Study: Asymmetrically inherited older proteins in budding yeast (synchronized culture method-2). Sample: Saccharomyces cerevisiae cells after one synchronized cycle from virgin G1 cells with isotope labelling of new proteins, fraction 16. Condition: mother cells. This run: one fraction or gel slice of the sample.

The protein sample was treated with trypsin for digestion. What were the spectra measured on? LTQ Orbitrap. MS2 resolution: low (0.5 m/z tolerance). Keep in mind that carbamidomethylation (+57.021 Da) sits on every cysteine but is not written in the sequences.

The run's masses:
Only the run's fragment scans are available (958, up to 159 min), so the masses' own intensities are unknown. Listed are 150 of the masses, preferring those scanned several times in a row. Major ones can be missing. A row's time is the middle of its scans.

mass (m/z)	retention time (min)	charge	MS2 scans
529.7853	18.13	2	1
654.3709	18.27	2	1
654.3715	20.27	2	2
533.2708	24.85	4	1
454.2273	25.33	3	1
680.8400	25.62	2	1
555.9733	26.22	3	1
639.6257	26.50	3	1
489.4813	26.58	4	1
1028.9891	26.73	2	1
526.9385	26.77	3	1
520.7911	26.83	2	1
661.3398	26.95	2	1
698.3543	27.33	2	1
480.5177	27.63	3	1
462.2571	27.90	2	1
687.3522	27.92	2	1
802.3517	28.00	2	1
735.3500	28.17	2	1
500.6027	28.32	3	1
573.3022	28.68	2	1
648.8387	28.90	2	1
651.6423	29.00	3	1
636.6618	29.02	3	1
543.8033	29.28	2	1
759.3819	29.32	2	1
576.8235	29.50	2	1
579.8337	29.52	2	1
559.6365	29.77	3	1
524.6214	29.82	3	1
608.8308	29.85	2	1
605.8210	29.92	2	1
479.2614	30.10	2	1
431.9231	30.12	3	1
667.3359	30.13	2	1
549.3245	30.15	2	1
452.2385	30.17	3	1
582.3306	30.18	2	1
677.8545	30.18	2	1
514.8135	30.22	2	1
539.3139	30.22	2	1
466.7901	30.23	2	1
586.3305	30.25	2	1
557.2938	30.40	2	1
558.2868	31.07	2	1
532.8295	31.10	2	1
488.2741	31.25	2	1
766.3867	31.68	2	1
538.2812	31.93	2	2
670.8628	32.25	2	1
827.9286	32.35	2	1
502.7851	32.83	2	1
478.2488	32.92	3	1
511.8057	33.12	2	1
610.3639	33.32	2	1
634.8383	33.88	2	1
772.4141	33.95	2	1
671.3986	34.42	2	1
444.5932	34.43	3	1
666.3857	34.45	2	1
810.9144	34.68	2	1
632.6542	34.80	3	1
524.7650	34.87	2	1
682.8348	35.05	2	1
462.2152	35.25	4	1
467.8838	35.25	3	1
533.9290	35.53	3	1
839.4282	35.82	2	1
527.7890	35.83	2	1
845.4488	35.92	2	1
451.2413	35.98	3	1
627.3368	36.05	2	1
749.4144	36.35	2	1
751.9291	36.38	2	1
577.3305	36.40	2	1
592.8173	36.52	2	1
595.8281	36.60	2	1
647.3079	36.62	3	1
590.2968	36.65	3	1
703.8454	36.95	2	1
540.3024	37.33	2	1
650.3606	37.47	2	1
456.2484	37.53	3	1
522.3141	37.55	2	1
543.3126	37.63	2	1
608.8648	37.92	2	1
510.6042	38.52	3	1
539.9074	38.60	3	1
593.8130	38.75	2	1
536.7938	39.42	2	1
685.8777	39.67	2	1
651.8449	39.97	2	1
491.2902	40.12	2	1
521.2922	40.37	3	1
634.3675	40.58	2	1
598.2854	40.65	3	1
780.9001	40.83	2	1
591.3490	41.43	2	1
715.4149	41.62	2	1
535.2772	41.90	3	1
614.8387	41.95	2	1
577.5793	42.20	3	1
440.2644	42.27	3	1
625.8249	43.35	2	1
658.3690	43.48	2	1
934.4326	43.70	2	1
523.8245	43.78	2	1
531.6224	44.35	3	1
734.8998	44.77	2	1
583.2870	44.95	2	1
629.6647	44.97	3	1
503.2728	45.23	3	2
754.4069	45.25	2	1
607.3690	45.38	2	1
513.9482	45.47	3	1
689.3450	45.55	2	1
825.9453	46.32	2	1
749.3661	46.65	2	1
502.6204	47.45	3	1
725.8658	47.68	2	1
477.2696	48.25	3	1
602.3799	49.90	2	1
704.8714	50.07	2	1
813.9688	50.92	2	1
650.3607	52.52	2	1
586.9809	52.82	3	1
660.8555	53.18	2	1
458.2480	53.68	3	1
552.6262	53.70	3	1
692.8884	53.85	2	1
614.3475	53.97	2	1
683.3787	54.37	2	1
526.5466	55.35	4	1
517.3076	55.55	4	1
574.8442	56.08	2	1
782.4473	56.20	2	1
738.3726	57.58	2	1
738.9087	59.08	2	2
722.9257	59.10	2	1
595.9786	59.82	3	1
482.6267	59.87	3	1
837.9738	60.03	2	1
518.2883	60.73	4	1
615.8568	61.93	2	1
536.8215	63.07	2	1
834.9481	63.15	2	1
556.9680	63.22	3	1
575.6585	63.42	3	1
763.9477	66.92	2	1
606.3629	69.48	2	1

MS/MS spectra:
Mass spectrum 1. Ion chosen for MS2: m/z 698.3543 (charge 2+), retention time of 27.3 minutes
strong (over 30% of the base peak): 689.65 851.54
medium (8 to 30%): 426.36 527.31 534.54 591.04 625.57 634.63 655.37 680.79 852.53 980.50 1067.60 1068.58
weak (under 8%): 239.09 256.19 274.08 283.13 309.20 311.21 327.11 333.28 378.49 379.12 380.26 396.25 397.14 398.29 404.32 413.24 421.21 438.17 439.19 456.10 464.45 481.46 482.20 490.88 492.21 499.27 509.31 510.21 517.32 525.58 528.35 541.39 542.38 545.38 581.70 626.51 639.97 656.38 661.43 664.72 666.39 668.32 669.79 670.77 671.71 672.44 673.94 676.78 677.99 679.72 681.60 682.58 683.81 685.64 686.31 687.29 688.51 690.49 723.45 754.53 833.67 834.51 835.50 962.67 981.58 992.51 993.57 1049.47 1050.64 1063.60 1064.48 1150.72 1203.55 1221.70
Identified fragments:
- y3, 333.28
- y4, 404.32
- y8++, 426.36
- b6-H2O, 527.31
- b6-H2O isotope, 528.35
- y10++, 534.54
- y5, 541.39
- y5 isotope, 542.38
- b6, 545.38
- y11++, 591.04
- y12-H2O++, 625.57
- y12++, 634.63
- y6, 655.37
- y6 isotope, 656.38
- precursor-H2O++, 689.65
- y7, 754.53
- y8-NH3, 834.51
- y8-NH3 isotope, 835.50
- y8, 851.54
- y8 isotope, 852.53
- y9, 980.50
- y9 isotope, 981.58
- b10, 992.51
- b10 isotope, 993.57
- b11, 1063.60
- b11 isotope, 1064.48
- y10, 1067.60
- y10 isotope, 1068.58
Possible peptides:
1. GASLSEPVNHASAR, confident

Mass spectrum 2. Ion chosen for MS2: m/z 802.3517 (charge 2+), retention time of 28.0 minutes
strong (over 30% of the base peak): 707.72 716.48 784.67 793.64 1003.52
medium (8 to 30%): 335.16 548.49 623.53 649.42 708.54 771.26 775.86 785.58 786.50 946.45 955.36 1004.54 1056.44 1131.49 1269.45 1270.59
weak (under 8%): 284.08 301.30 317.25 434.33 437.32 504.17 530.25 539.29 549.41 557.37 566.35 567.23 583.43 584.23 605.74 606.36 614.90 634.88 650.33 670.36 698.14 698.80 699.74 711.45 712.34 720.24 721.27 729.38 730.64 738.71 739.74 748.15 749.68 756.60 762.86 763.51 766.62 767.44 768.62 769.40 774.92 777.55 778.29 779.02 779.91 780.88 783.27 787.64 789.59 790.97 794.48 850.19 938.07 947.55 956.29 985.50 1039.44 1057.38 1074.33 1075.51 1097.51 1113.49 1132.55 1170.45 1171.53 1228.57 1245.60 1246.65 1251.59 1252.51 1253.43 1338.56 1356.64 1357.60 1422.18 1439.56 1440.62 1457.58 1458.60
Identified fragments:
- y3, 335.16
- y4, 434.33
- y5, 548.49
- y5 isotope, 549.41
- y11++, 566.35
- b6-NH3, 584.23
- y12++, 623.53
- y6, 649.42
- y6 isotope, 650.33
- y13++, 716.48
- y7-NH3, 769.40
- precursor-H2O++, 793.64
- y8, 946.45
- y8 isotope, 947.55
- b9, 955.36
- b9 isotope, 956.29
- y9-H2O, 985.50
- y9, 1003.52
- y9 isotope, 1004.54
- b10-NH3, 1039.44
- b10, 1056.44
- b10 isotope, 1057.38
- y11-H2O, 1113.49
- y11, 1131.49
- y11 isotope, 1132.55
- b11, 1170.45
- b11 isotope, 1171.53
- y12, 1245.60
- y12 isotope, 1246.65
- b12-H2O, 1251.59
- b12-NH3, 1252.51
- b12-NH3 isotope, 1253.43
- b12, 1269.45
- b12 isotope, 1270.59
- b13-H2O, 1338.56
- b13, 1356.64
- b13 isotope, 1357.60
- b14-H2O, 1439.56
- b14, 1457.58
- b14 isotope, 1458.60
Possible peptides:
1. GDWNGAGCHTNVSTK, confident

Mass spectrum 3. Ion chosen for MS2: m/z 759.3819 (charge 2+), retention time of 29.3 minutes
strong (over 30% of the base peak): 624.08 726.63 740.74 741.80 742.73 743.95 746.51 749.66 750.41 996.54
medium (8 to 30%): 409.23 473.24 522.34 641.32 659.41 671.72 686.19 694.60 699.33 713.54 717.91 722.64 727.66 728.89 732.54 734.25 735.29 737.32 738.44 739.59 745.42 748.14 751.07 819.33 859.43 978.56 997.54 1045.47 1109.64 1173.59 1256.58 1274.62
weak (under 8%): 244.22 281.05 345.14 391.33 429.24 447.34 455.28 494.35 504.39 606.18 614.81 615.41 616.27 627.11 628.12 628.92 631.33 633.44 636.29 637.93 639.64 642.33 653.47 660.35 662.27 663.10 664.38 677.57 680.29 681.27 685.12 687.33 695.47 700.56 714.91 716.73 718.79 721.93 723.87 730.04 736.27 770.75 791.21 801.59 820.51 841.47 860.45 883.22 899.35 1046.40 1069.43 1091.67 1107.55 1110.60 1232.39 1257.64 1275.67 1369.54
Identified fragments:
- y3, 345.14
- b4-H2O, 391.33
- b4, 409.23
- y5-H2O, 455.28
- y5, 473.24
- a5, 494.35
- b5-H2O, 504.39
- b5, 522.34
- y11++, 624.08
- a6, 631.33
- b6-H2O, 641.32
- b6, 659.41
- b6 isotope, 660.35
- y7, 699.33
- precursor-H2O++, 750.41
- b7, 819.33
- b7 isotope, 820.51
- y8-H2O, 841.47
- y8, 859.43
- y8 isotope, 860.45
- y9-H2O, 978.56
- y9, 996.54
- y9 isotope, 997.54
- b9, 1045.47
- b9 isotope, 1046.40
- y10, 1109.64
- y10 isotope, 1110.60
- b11, 1173.59
- b12-H2O, 1256.58
- b12-H2O isotope, 1257.64
- b12, 1274.62
- b12 isotope, 1275.67
Possible peptides:
1. ASIHLHCPEGATPK, confident

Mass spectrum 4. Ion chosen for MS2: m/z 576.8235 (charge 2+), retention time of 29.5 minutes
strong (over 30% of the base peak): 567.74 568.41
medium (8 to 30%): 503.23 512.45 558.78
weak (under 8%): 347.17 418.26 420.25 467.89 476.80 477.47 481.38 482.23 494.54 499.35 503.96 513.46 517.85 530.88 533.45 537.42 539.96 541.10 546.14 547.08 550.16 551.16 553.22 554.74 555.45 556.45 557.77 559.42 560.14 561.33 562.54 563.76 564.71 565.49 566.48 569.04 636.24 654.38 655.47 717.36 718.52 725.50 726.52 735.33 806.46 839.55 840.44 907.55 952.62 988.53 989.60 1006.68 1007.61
Identified fragments:
- y4, 418.26
- y9++, 476.80
- b5-H2O, 481.38
- y10-H2O++, 503.23
- y10++, 512.45
- y5, 555.45
- y5 isotope, 556.45
- precursor-H2O++, 567.74
- y6, 654.38
- y6 isotope, 655.47
- y7, 725.50
- y7 isotope, 726.52
- b7, 735.33
- y8, 839.55
- y8 isotope, 840.44
- b10-H2O, 988.53
Possible peptides:
1. EALNAVHATVK, confident

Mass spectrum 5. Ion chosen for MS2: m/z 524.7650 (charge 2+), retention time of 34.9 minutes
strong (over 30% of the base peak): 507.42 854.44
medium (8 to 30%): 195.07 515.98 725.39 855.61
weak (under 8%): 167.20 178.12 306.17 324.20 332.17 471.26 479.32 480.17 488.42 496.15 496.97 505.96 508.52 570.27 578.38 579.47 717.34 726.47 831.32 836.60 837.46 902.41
Identified fragments:
- b2-NH3, 178.12
- b2, 195.07
- b3-H2O, 306.17
- b3, 324.20
- y3, 332.17
- b4, 471.26
- y4, 479.32
- y4 isotope, 480.17
- y8++, 496.15
- precursor-H2O++, 515.98
- b5, 570.27
- y5, 578.38
- y5 isotope, 579.47
- b6, 717.34
- y6, 725.39
- y6 isotope, 726.47
- b7, 831.32
- y7, 854.44
- y7 isotope, 855.61
- b8, 902.41
Possible peptides:
1. GHEFVFNAK, confident

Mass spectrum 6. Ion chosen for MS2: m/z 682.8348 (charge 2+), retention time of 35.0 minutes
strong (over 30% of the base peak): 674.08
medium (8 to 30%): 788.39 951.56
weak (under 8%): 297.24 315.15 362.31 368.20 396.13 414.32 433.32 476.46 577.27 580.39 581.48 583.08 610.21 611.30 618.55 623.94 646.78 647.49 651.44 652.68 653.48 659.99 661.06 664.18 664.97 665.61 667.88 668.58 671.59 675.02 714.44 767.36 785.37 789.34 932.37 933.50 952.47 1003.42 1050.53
Identified fragments:
- b3-H2O, 297.24
- y4, 362.31
- b4-H2O, 396.13
- y5, 433.32
- y6, 580.39
- y6 isotope, 581.48
- y11++, 583.08
- y12++, 618.55
- y7, 651.44
- precursor-H2O++, 674.08
- b6, 714.44
- y8, 788.39
- y8 isotope, 789.34
- y9, 951.56
- y9 isotope, 952.47
Possible peptides:
1. EANVYHAFAGTGK, confident

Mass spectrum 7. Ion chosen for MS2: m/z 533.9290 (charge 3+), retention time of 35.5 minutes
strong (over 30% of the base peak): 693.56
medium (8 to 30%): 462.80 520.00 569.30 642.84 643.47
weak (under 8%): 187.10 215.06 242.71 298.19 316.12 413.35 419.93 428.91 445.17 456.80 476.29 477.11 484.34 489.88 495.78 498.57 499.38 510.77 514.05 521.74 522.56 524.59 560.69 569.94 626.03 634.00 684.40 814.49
Identified fragments:
- a2, 187.10
- b2, 215.06
- b3, 316.12
- y3, 413.35
- y11+++, 428.91
- b4-H2O, 445.17
- y12+++, 462.80
- y8++, 476.29
- y4, 484.34
- y9++, 520.00
- y10++, 569.30
- y11++, 642.84
- y12-H2O++, 684.40
- y12++, 693.56
Possible peptides:
1. DVTFVSHCGIAHTR, confident

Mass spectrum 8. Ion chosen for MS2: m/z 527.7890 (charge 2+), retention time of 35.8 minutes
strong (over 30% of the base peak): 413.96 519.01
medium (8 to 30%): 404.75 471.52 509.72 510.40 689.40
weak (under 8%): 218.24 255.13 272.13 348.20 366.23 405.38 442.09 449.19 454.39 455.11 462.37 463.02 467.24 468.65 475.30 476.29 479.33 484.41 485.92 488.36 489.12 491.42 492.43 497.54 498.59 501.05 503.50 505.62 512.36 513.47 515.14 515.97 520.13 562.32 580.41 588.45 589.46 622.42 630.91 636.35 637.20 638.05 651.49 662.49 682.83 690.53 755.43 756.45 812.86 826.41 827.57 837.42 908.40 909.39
Identified fragments:
- b3, 366.23
- y7-H2O++, 404.75
- y7++, 413.96
- y8++, 471.52
- y4, 475.30
- precursor-H2O++, 519.01
- b5, 580.41
- y5, 588.45
- y5 isotope, 589.46
- b6, 651.49
- y6, 689.40
- y6 isotope, 690.53
- y7, 826.41
- y7 isotope, 827.57
- b8, 908.40
Possible peptides:
1. IDHTIAWAK, confident

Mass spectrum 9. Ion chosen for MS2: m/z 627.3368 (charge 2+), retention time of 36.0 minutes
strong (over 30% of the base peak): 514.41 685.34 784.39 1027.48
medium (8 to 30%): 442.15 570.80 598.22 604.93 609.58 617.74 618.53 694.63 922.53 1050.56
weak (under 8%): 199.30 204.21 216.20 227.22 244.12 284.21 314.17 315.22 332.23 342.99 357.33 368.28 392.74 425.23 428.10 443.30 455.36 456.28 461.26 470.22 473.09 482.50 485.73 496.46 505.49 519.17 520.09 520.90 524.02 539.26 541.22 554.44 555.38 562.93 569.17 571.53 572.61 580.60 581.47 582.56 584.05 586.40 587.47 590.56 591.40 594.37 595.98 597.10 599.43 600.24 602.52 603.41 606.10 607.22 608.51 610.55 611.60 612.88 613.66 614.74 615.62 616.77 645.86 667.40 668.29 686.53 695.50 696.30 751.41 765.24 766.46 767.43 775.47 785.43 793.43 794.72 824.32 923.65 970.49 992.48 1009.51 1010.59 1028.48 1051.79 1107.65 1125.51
Identified fragments:
- b2, 227.22
- y3-NH3, 315.22
- y3, 332.23
- y7++, 392.74
- a4, 442.15
- y4, 461.26
- b4, 470.22
- y8++, 485.73
- y9++, 514.41
- y10++, 570.80
- y5, 598.22
- precursor-H2O++, 618.53
- y6-H2O, 667.40
- y6, 685.34
- y6 isotope, 686.53
- y7-H2O, 766.46
- y7, 784.39
- y7 isotope, 785.43
- b7, 793.43
- b8, 922.53
- b8 isotope, 923.65
- y8, 970.49
- y9-H2O, 1009.51
- y9-H2O isotope, 1010.59
- y9, 1027.48
- y9 isotope, 1028.48
- b9, 1050.56
- b10, 1107.65
Possible peptides:
1. IIGWVSHEQGK, confident

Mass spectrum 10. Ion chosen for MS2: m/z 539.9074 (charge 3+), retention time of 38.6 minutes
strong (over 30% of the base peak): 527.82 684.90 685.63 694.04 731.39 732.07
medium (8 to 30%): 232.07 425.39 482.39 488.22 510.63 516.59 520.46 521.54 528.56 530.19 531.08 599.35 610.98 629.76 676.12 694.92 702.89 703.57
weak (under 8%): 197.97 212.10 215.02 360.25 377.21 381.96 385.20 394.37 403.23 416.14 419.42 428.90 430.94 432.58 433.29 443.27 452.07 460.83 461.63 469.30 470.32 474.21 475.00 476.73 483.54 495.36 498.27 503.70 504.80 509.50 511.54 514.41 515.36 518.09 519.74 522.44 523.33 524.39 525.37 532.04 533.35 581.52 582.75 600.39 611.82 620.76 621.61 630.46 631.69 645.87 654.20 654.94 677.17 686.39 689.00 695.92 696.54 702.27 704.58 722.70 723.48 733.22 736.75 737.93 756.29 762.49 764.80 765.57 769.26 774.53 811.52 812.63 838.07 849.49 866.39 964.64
Identified fragments:
- b2, 232.07
- y7++, 425.39
- y4, 498.27
- y12+++, 516.59
- y5, 599.35
- y5 isotope, 600.39
- y10++, 629.76
- b5, 654.20
- y11-H2O++, 684.90
- b11++, 685.63
- y11++, 694.04
- y6, 762.49
- b6, 769.26
- y7, 849.49
Possible peptides:
1. ACQYMDSYTIHTK, confident

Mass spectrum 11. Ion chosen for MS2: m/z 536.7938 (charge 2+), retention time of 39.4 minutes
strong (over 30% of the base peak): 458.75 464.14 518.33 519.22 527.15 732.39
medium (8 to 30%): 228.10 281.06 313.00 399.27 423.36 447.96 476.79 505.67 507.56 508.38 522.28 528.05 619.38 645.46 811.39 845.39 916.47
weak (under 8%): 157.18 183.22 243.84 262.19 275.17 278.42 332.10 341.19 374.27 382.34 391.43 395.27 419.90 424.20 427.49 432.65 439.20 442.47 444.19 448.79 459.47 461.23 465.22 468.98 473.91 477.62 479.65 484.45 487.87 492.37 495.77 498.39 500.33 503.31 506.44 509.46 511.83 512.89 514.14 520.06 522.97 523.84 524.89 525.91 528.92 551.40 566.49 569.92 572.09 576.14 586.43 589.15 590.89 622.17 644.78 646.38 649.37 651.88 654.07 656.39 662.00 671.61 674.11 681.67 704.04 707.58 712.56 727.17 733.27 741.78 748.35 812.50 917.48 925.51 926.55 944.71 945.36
Identified fragments:
- b2, 157.18
- b3, 228.10
- y2, 262.19
- b4, 341.19
- y3, 399.27
- y7++, 423.36
- y8++, 458.75
- b9++, 464.14
- y4, 498.39
- y5, 645.46
- b7-H2O, 656.39
- y6, 732.39
- y6 isotope, 733.27
- b8, 811.39
- b8 isotope, 812.50
- y7, 845.39
- y8, 916.47
- y8 isotope, 917.48
- b9, 926.55
Possible peptides:
1. GVAISFVHDK, confident

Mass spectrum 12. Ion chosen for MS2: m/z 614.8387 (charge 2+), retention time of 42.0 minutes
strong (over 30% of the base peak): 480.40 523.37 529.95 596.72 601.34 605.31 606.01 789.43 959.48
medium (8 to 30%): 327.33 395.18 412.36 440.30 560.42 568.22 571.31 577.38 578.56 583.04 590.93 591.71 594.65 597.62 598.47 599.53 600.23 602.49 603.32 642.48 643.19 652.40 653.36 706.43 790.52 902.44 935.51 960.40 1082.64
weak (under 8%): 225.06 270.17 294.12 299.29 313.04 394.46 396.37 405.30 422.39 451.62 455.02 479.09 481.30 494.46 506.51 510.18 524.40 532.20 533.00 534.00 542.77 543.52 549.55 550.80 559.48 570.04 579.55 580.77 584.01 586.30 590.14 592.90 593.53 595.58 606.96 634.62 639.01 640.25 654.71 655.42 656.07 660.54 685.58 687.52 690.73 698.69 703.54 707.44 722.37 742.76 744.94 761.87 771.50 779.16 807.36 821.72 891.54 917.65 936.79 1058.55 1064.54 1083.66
Identified fragments:
- b3, 270.17
- y2, 294.12
- a4, 299.29
- b4, 327.33
- y6++, 395.18
- a5, 412.36
- b5, 440.30
- y8++, 480.40
- y4, 523.37
- y4 isotope, 524.40
- y9++, 529.95
- b6, 577.38
- precursor-H2O++, 606.01
- y5, 652.40
- y5 isotope, 653.36
- b7, 706.43
- b7 isotope, 707.44
- y6-H2O, 771.50
- y6, 789.43
- y6 isotope, 790.52
- y7, 902.44
- b9, 935.51
- y8, 959.48
- y8 isotope, 960.40
- y9, 1058.55
- b10-H2O, 1064.54
- b10, 1082.64
- b10 isotope, 1083.66
Possible peptides:
1. GLVGLHETQFK, confident

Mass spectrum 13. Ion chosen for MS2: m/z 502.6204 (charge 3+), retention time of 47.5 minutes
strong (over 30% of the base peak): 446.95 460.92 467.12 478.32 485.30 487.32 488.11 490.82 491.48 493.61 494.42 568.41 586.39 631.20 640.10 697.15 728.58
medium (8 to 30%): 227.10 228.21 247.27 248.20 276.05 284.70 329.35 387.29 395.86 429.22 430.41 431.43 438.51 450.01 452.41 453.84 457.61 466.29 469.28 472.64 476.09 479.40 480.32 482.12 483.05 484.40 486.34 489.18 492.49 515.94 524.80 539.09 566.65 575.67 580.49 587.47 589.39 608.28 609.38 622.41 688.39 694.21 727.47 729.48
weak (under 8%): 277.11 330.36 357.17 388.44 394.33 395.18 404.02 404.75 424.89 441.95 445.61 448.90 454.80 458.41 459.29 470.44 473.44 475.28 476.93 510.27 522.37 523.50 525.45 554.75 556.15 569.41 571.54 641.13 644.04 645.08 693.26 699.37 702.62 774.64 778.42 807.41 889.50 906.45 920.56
Identified fragments:
- y3 or a3, 329.35
- b3, 357.17
- y4, 430.41
- b8++, 460.92
- y5-H2O, 469.28
- y9++, 475.28
- y5, 487.32
- y10++, 524.80
- b10++, 539.09
- y11++, 575.67
- y6, 586.39
- y6 isotope, 587.47
- b11++, 589.39
- y12++, 640.10
- b6, 694.21
- y13++, 697.15
- y7, 699.37
- b7, 807.41
- b8, 920.56
Possible peptides:
1. LNETVHILVGTPGR, confident

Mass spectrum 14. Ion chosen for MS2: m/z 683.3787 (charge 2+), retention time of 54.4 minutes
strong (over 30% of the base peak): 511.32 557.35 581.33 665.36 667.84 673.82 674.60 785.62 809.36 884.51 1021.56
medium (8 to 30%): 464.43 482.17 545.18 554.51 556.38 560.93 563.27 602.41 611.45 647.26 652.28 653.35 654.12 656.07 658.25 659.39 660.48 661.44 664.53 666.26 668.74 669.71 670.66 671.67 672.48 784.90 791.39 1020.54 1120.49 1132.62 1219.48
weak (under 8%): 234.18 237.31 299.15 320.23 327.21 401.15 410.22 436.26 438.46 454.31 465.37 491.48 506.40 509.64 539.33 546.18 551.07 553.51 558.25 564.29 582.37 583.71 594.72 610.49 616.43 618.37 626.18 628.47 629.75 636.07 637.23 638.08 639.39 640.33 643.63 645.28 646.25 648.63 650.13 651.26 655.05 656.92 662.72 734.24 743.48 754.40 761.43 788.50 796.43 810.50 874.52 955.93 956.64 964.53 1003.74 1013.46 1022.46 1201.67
Identified fragments:
- b4-H2O, 327.21
- y4, 410.22
- a5, 454.31
- b5, 482.17
- y9++, 511.32
- y5-H2O, 539.33
- y5, 557.35
- y5 isotope, 558.25
- y10++, 560.93
- b6-H2O, 563.27
- b6-H2O isotope, 564.29
- b6, 581.33
- b6 isotope, 582.37
- y11-H2O++, 602.41
- y11++, 611.45
- y6, 672.48
- y7, 785.62
- b8-H2O, 791.39
- b8, 809.36
- b8 isotope, 810.50
- y8, 884.51
- b10, 1013.46
- y9, 1021.56
- y9 isotope, 1022.46
Possible peptides:
1. GSTVHVIDFGLSK[+6.0201], confident

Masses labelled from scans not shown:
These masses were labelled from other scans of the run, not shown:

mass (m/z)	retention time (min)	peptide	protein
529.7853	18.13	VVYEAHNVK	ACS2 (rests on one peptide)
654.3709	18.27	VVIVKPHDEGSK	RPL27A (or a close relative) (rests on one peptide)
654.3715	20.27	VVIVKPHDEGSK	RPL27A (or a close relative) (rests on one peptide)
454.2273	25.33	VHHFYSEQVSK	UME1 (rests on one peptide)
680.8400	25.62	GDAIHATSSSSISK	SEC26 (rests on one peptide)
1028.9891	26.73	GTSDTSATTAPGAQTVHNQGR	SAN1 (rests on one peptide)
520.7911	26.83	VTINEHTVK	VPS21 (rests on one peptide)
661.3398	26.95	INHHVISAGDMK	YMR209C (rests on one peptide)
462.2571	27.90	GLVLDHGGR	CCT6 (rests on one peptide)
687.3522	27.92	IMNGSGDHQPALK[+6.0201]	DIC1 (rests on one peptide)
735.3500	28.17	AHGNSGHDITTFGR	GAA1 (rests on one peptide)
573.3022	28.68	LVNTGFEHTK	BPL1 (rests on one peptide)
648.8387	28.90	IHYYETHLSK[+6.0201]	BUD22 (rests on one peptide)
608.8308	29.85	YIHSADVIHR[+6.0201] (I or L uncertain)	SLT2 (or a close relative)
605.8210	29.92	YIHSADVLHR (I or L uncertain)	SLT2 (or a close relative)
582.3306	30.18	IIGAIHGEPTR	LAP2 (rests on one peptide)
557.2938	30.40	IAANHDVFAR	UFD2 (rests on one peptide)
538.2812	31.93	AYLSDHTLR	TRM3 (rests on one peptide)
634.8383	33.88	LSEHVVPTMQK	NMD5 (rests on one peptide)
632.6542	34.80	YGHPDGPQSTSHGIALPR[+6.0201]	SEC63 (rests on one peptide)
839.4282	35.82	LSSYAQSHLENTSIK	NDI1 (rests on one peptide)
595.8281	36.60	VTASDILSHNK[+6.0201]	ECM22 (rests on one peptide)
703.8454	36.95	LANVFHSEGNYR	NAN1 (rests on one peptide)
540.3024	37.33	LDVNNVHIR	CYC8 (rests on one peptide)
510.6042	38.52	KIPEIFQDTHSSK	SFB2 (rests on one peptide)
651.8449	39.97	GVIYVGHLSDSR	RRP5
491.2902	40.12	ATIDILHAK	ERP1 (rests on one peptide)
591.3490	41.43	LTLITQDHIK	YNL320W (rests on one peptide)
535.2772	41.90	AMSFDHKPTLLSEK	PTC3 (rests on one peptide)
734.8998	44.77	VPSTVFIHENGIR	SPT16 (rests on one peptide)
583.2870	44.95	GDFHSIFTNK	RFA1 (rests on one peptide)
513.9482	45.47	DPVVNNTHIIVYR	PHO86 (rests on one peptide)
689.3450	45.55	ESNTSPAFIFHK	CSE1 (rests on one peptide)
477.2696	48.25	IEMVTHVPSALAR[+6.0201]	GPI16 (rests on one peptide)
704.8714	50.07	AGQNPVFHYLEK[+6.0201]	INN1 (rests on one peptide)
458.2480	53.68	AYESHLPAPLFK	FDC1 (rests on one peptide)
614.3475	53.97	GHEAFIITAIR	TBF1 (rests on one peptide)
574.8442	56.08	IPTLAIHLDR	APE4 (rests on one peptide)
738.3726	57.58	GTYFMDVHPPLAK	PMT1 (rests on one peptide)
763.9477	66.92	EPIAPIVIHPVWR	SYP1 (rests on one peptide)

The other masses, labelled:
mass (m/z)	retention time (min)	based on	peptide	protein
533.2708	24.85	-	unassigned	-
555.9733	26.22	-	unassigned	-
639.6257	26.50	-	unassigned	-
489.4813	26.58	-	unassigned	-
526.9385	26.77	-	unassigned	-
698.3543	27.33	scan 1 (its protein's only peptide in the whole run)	GASLSEPVNHASAR	SEC24 (rests on one peptide)
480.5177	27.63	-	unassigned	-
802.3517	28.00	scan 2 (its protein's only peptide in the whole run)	GDWNGAGCHTNVSTK	GLN1 (rests on one peptide)
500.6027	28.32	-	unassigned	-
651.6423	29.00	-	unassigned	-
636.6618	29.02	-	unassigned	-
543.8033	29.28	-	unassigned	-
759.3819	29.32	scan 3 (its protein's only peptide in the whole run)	ASIHLHCPEGATPK	PIM1 (rests on one peptide)
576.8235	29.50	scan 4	EALNAVHATVK	GUT2
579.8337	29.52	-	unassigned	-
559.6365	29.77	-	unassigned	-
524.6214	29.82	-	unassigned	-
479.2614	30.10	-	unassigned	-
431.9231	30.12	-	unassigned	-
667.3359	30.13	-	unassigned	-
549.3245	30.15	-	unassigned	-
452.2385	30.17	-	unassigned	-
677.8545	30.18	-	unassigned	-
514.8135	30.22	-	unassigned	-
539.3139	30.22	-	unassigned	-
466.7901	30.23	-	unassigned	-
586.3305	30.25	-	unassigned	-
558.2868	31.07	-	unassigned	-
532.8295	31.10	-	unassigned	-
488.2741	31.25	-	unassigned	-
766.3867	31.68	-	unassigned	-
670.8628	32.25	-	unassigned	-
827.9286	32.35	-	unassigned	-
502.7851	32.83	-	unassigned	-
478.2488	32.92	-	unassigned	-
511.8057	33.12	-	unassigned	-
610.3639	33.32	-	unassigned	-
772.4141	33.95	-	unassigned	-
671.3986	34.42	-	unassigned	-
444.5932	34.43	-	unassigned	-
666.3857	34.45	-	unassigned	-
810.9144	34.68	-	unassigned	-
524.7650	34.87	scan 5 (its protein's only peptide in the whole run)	GHEFVFNAK	ERG11 (rests on one peptide)
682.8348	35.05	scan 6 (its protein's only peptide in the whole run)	EANVYHAFAGTGK	RIO1 (rests on one peptide)
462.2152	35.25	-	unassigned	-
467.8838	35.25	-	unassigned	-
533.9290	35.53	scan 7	DVTFVSHCGIAHTR	GFA1
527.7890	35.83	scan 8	IDHTIAWAK	UBA1
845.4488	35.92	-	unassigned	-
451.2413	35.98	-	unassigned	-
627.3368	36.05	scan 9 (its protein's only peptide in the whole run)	IIGWVSHEQGK	RPA135 (rests on one peptide)
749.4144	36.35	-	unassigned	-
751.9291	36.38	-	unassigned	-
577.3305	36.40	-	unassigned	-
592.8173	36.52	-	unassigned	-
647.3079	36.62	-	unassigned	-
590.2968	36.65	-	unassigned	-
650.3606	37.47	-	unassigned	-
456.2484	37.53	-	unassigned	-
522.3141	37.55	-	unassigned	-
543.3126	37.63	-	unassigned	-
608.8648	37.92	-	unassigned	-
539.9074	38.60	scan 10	ACQYMDSYTIHTK	RRP5
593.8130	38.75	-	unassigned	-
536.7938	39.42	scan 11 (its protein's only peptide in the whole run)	GVAISFVHDK	DBP5 (rests on one peptide)
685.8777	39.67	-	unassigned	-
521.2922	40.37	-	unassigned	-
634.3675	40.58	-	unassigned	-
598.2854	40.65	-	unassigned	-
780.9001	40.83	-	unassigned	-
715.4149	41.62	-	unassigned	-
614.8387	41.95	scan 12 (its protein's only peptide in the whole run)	GLVGLHETQFK	YGR111W (rests on one peptide)
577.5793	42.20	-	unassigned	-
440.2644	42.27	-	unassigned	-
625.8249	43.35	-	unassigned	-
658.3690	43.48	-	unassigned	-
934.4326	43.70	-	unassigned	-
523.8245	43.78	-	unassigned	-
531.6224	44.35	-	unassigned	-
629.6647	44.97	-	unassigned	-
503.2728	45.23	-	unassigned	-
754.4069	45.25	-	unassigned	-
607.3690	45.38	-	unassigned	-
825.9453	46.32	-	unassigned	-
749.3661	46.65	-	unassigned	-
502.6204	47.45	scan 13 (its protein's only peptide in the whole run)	LNETVHILVGTPGR	DHH1 (rests on one peptide)
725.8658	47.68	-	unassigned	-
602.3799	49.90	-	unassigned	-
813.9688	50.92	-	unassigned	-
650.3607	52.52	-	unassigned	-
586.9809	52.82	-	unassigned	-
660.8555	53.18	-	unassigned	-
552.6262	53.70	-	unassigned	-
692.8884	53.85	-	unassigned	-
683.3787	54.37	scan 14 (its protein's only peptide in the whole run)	GSTVHVIDFGLSK[+6.0201]	HRR25 (rests on one peptide)
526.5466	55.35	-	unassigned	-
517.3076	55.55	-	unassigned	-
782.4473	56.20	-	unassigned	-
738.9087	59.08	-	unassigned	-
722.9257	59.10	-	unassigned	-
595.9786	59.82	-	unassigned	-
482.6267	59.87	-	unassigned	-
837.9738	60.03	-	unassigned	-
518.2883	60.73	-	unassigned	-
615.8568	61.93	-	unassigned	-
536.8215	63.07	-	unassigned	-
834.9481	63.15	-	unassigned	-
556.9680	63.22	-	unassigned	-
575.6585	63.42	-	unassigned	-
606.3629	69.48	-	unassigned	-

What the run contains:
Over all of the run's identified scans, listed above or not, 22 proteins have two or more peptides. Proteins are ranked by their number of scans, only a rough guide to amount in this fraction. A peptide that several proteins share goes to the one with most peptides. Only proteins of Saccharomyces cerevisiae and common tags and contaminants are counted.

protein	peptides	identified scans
Small ribosomal subunit protein eS4B (RPS4B, P0CX36)	2	42
Pyruvate kinase 1 (CDC19, P00549)	2	28
Phosphoribosylformylglycinamidine synthase (ADE6, P38972)	4	5
rRNA biogenesis protein RRP5 (RRP5, Q05022)	3	5
Ornithine aminotransferase (CAR2, P07991)	3	5
Large ribosomal subunit protein uL4A (RPL4A, P10664) (or a close relative)	2	4
Dihydrolipoyl dehydrogenase, mitochondrial (LPD1, P09624)	2	4
Mitogen-activated protein kinase SLT2/MPK1 (SLT2, Q00772)	2	4
Nucleoporin POM152 (POM152, P39685)	3	3
Elongation factor 1-alpha (TEF1, P02994)	2	3
Acetyl-CoA hydrolase (ACH1, P32316)	2	3
Threonine--tRNA ligase, cytoplasmic (THS1, P04801)	2	3
Fumarate reductase 1 (FRD1, P32614)	2	3
Glutamine--fructose-6-phosphate aminotransferase [isomerizing] (GFA1, P14742)	2	3
Glycerol-3-phosphate dehydrogenase, mitochondrial (GUT2, P32191)	2	2
NADPH dehydrogenase 2 (OYE2, Q03558)	2	2
NAD-dependent malic enzyme, mitochondrial (MAE1, P36013)	2	2
Tricalbin-3 (TCB3, Q03640)	2	2
DNA-directed RNA polymerase II subunit RPB2 (RPB2, P08518)	2	2
GRASP65 homolog protein 1 (GRH1, Q04410)	2	2
Ubiquitin-activating enzyme E1 1 (UBA1, P22515)	2	2
Fatty acid synthase subunit beta (FAS1, P07149)	2	2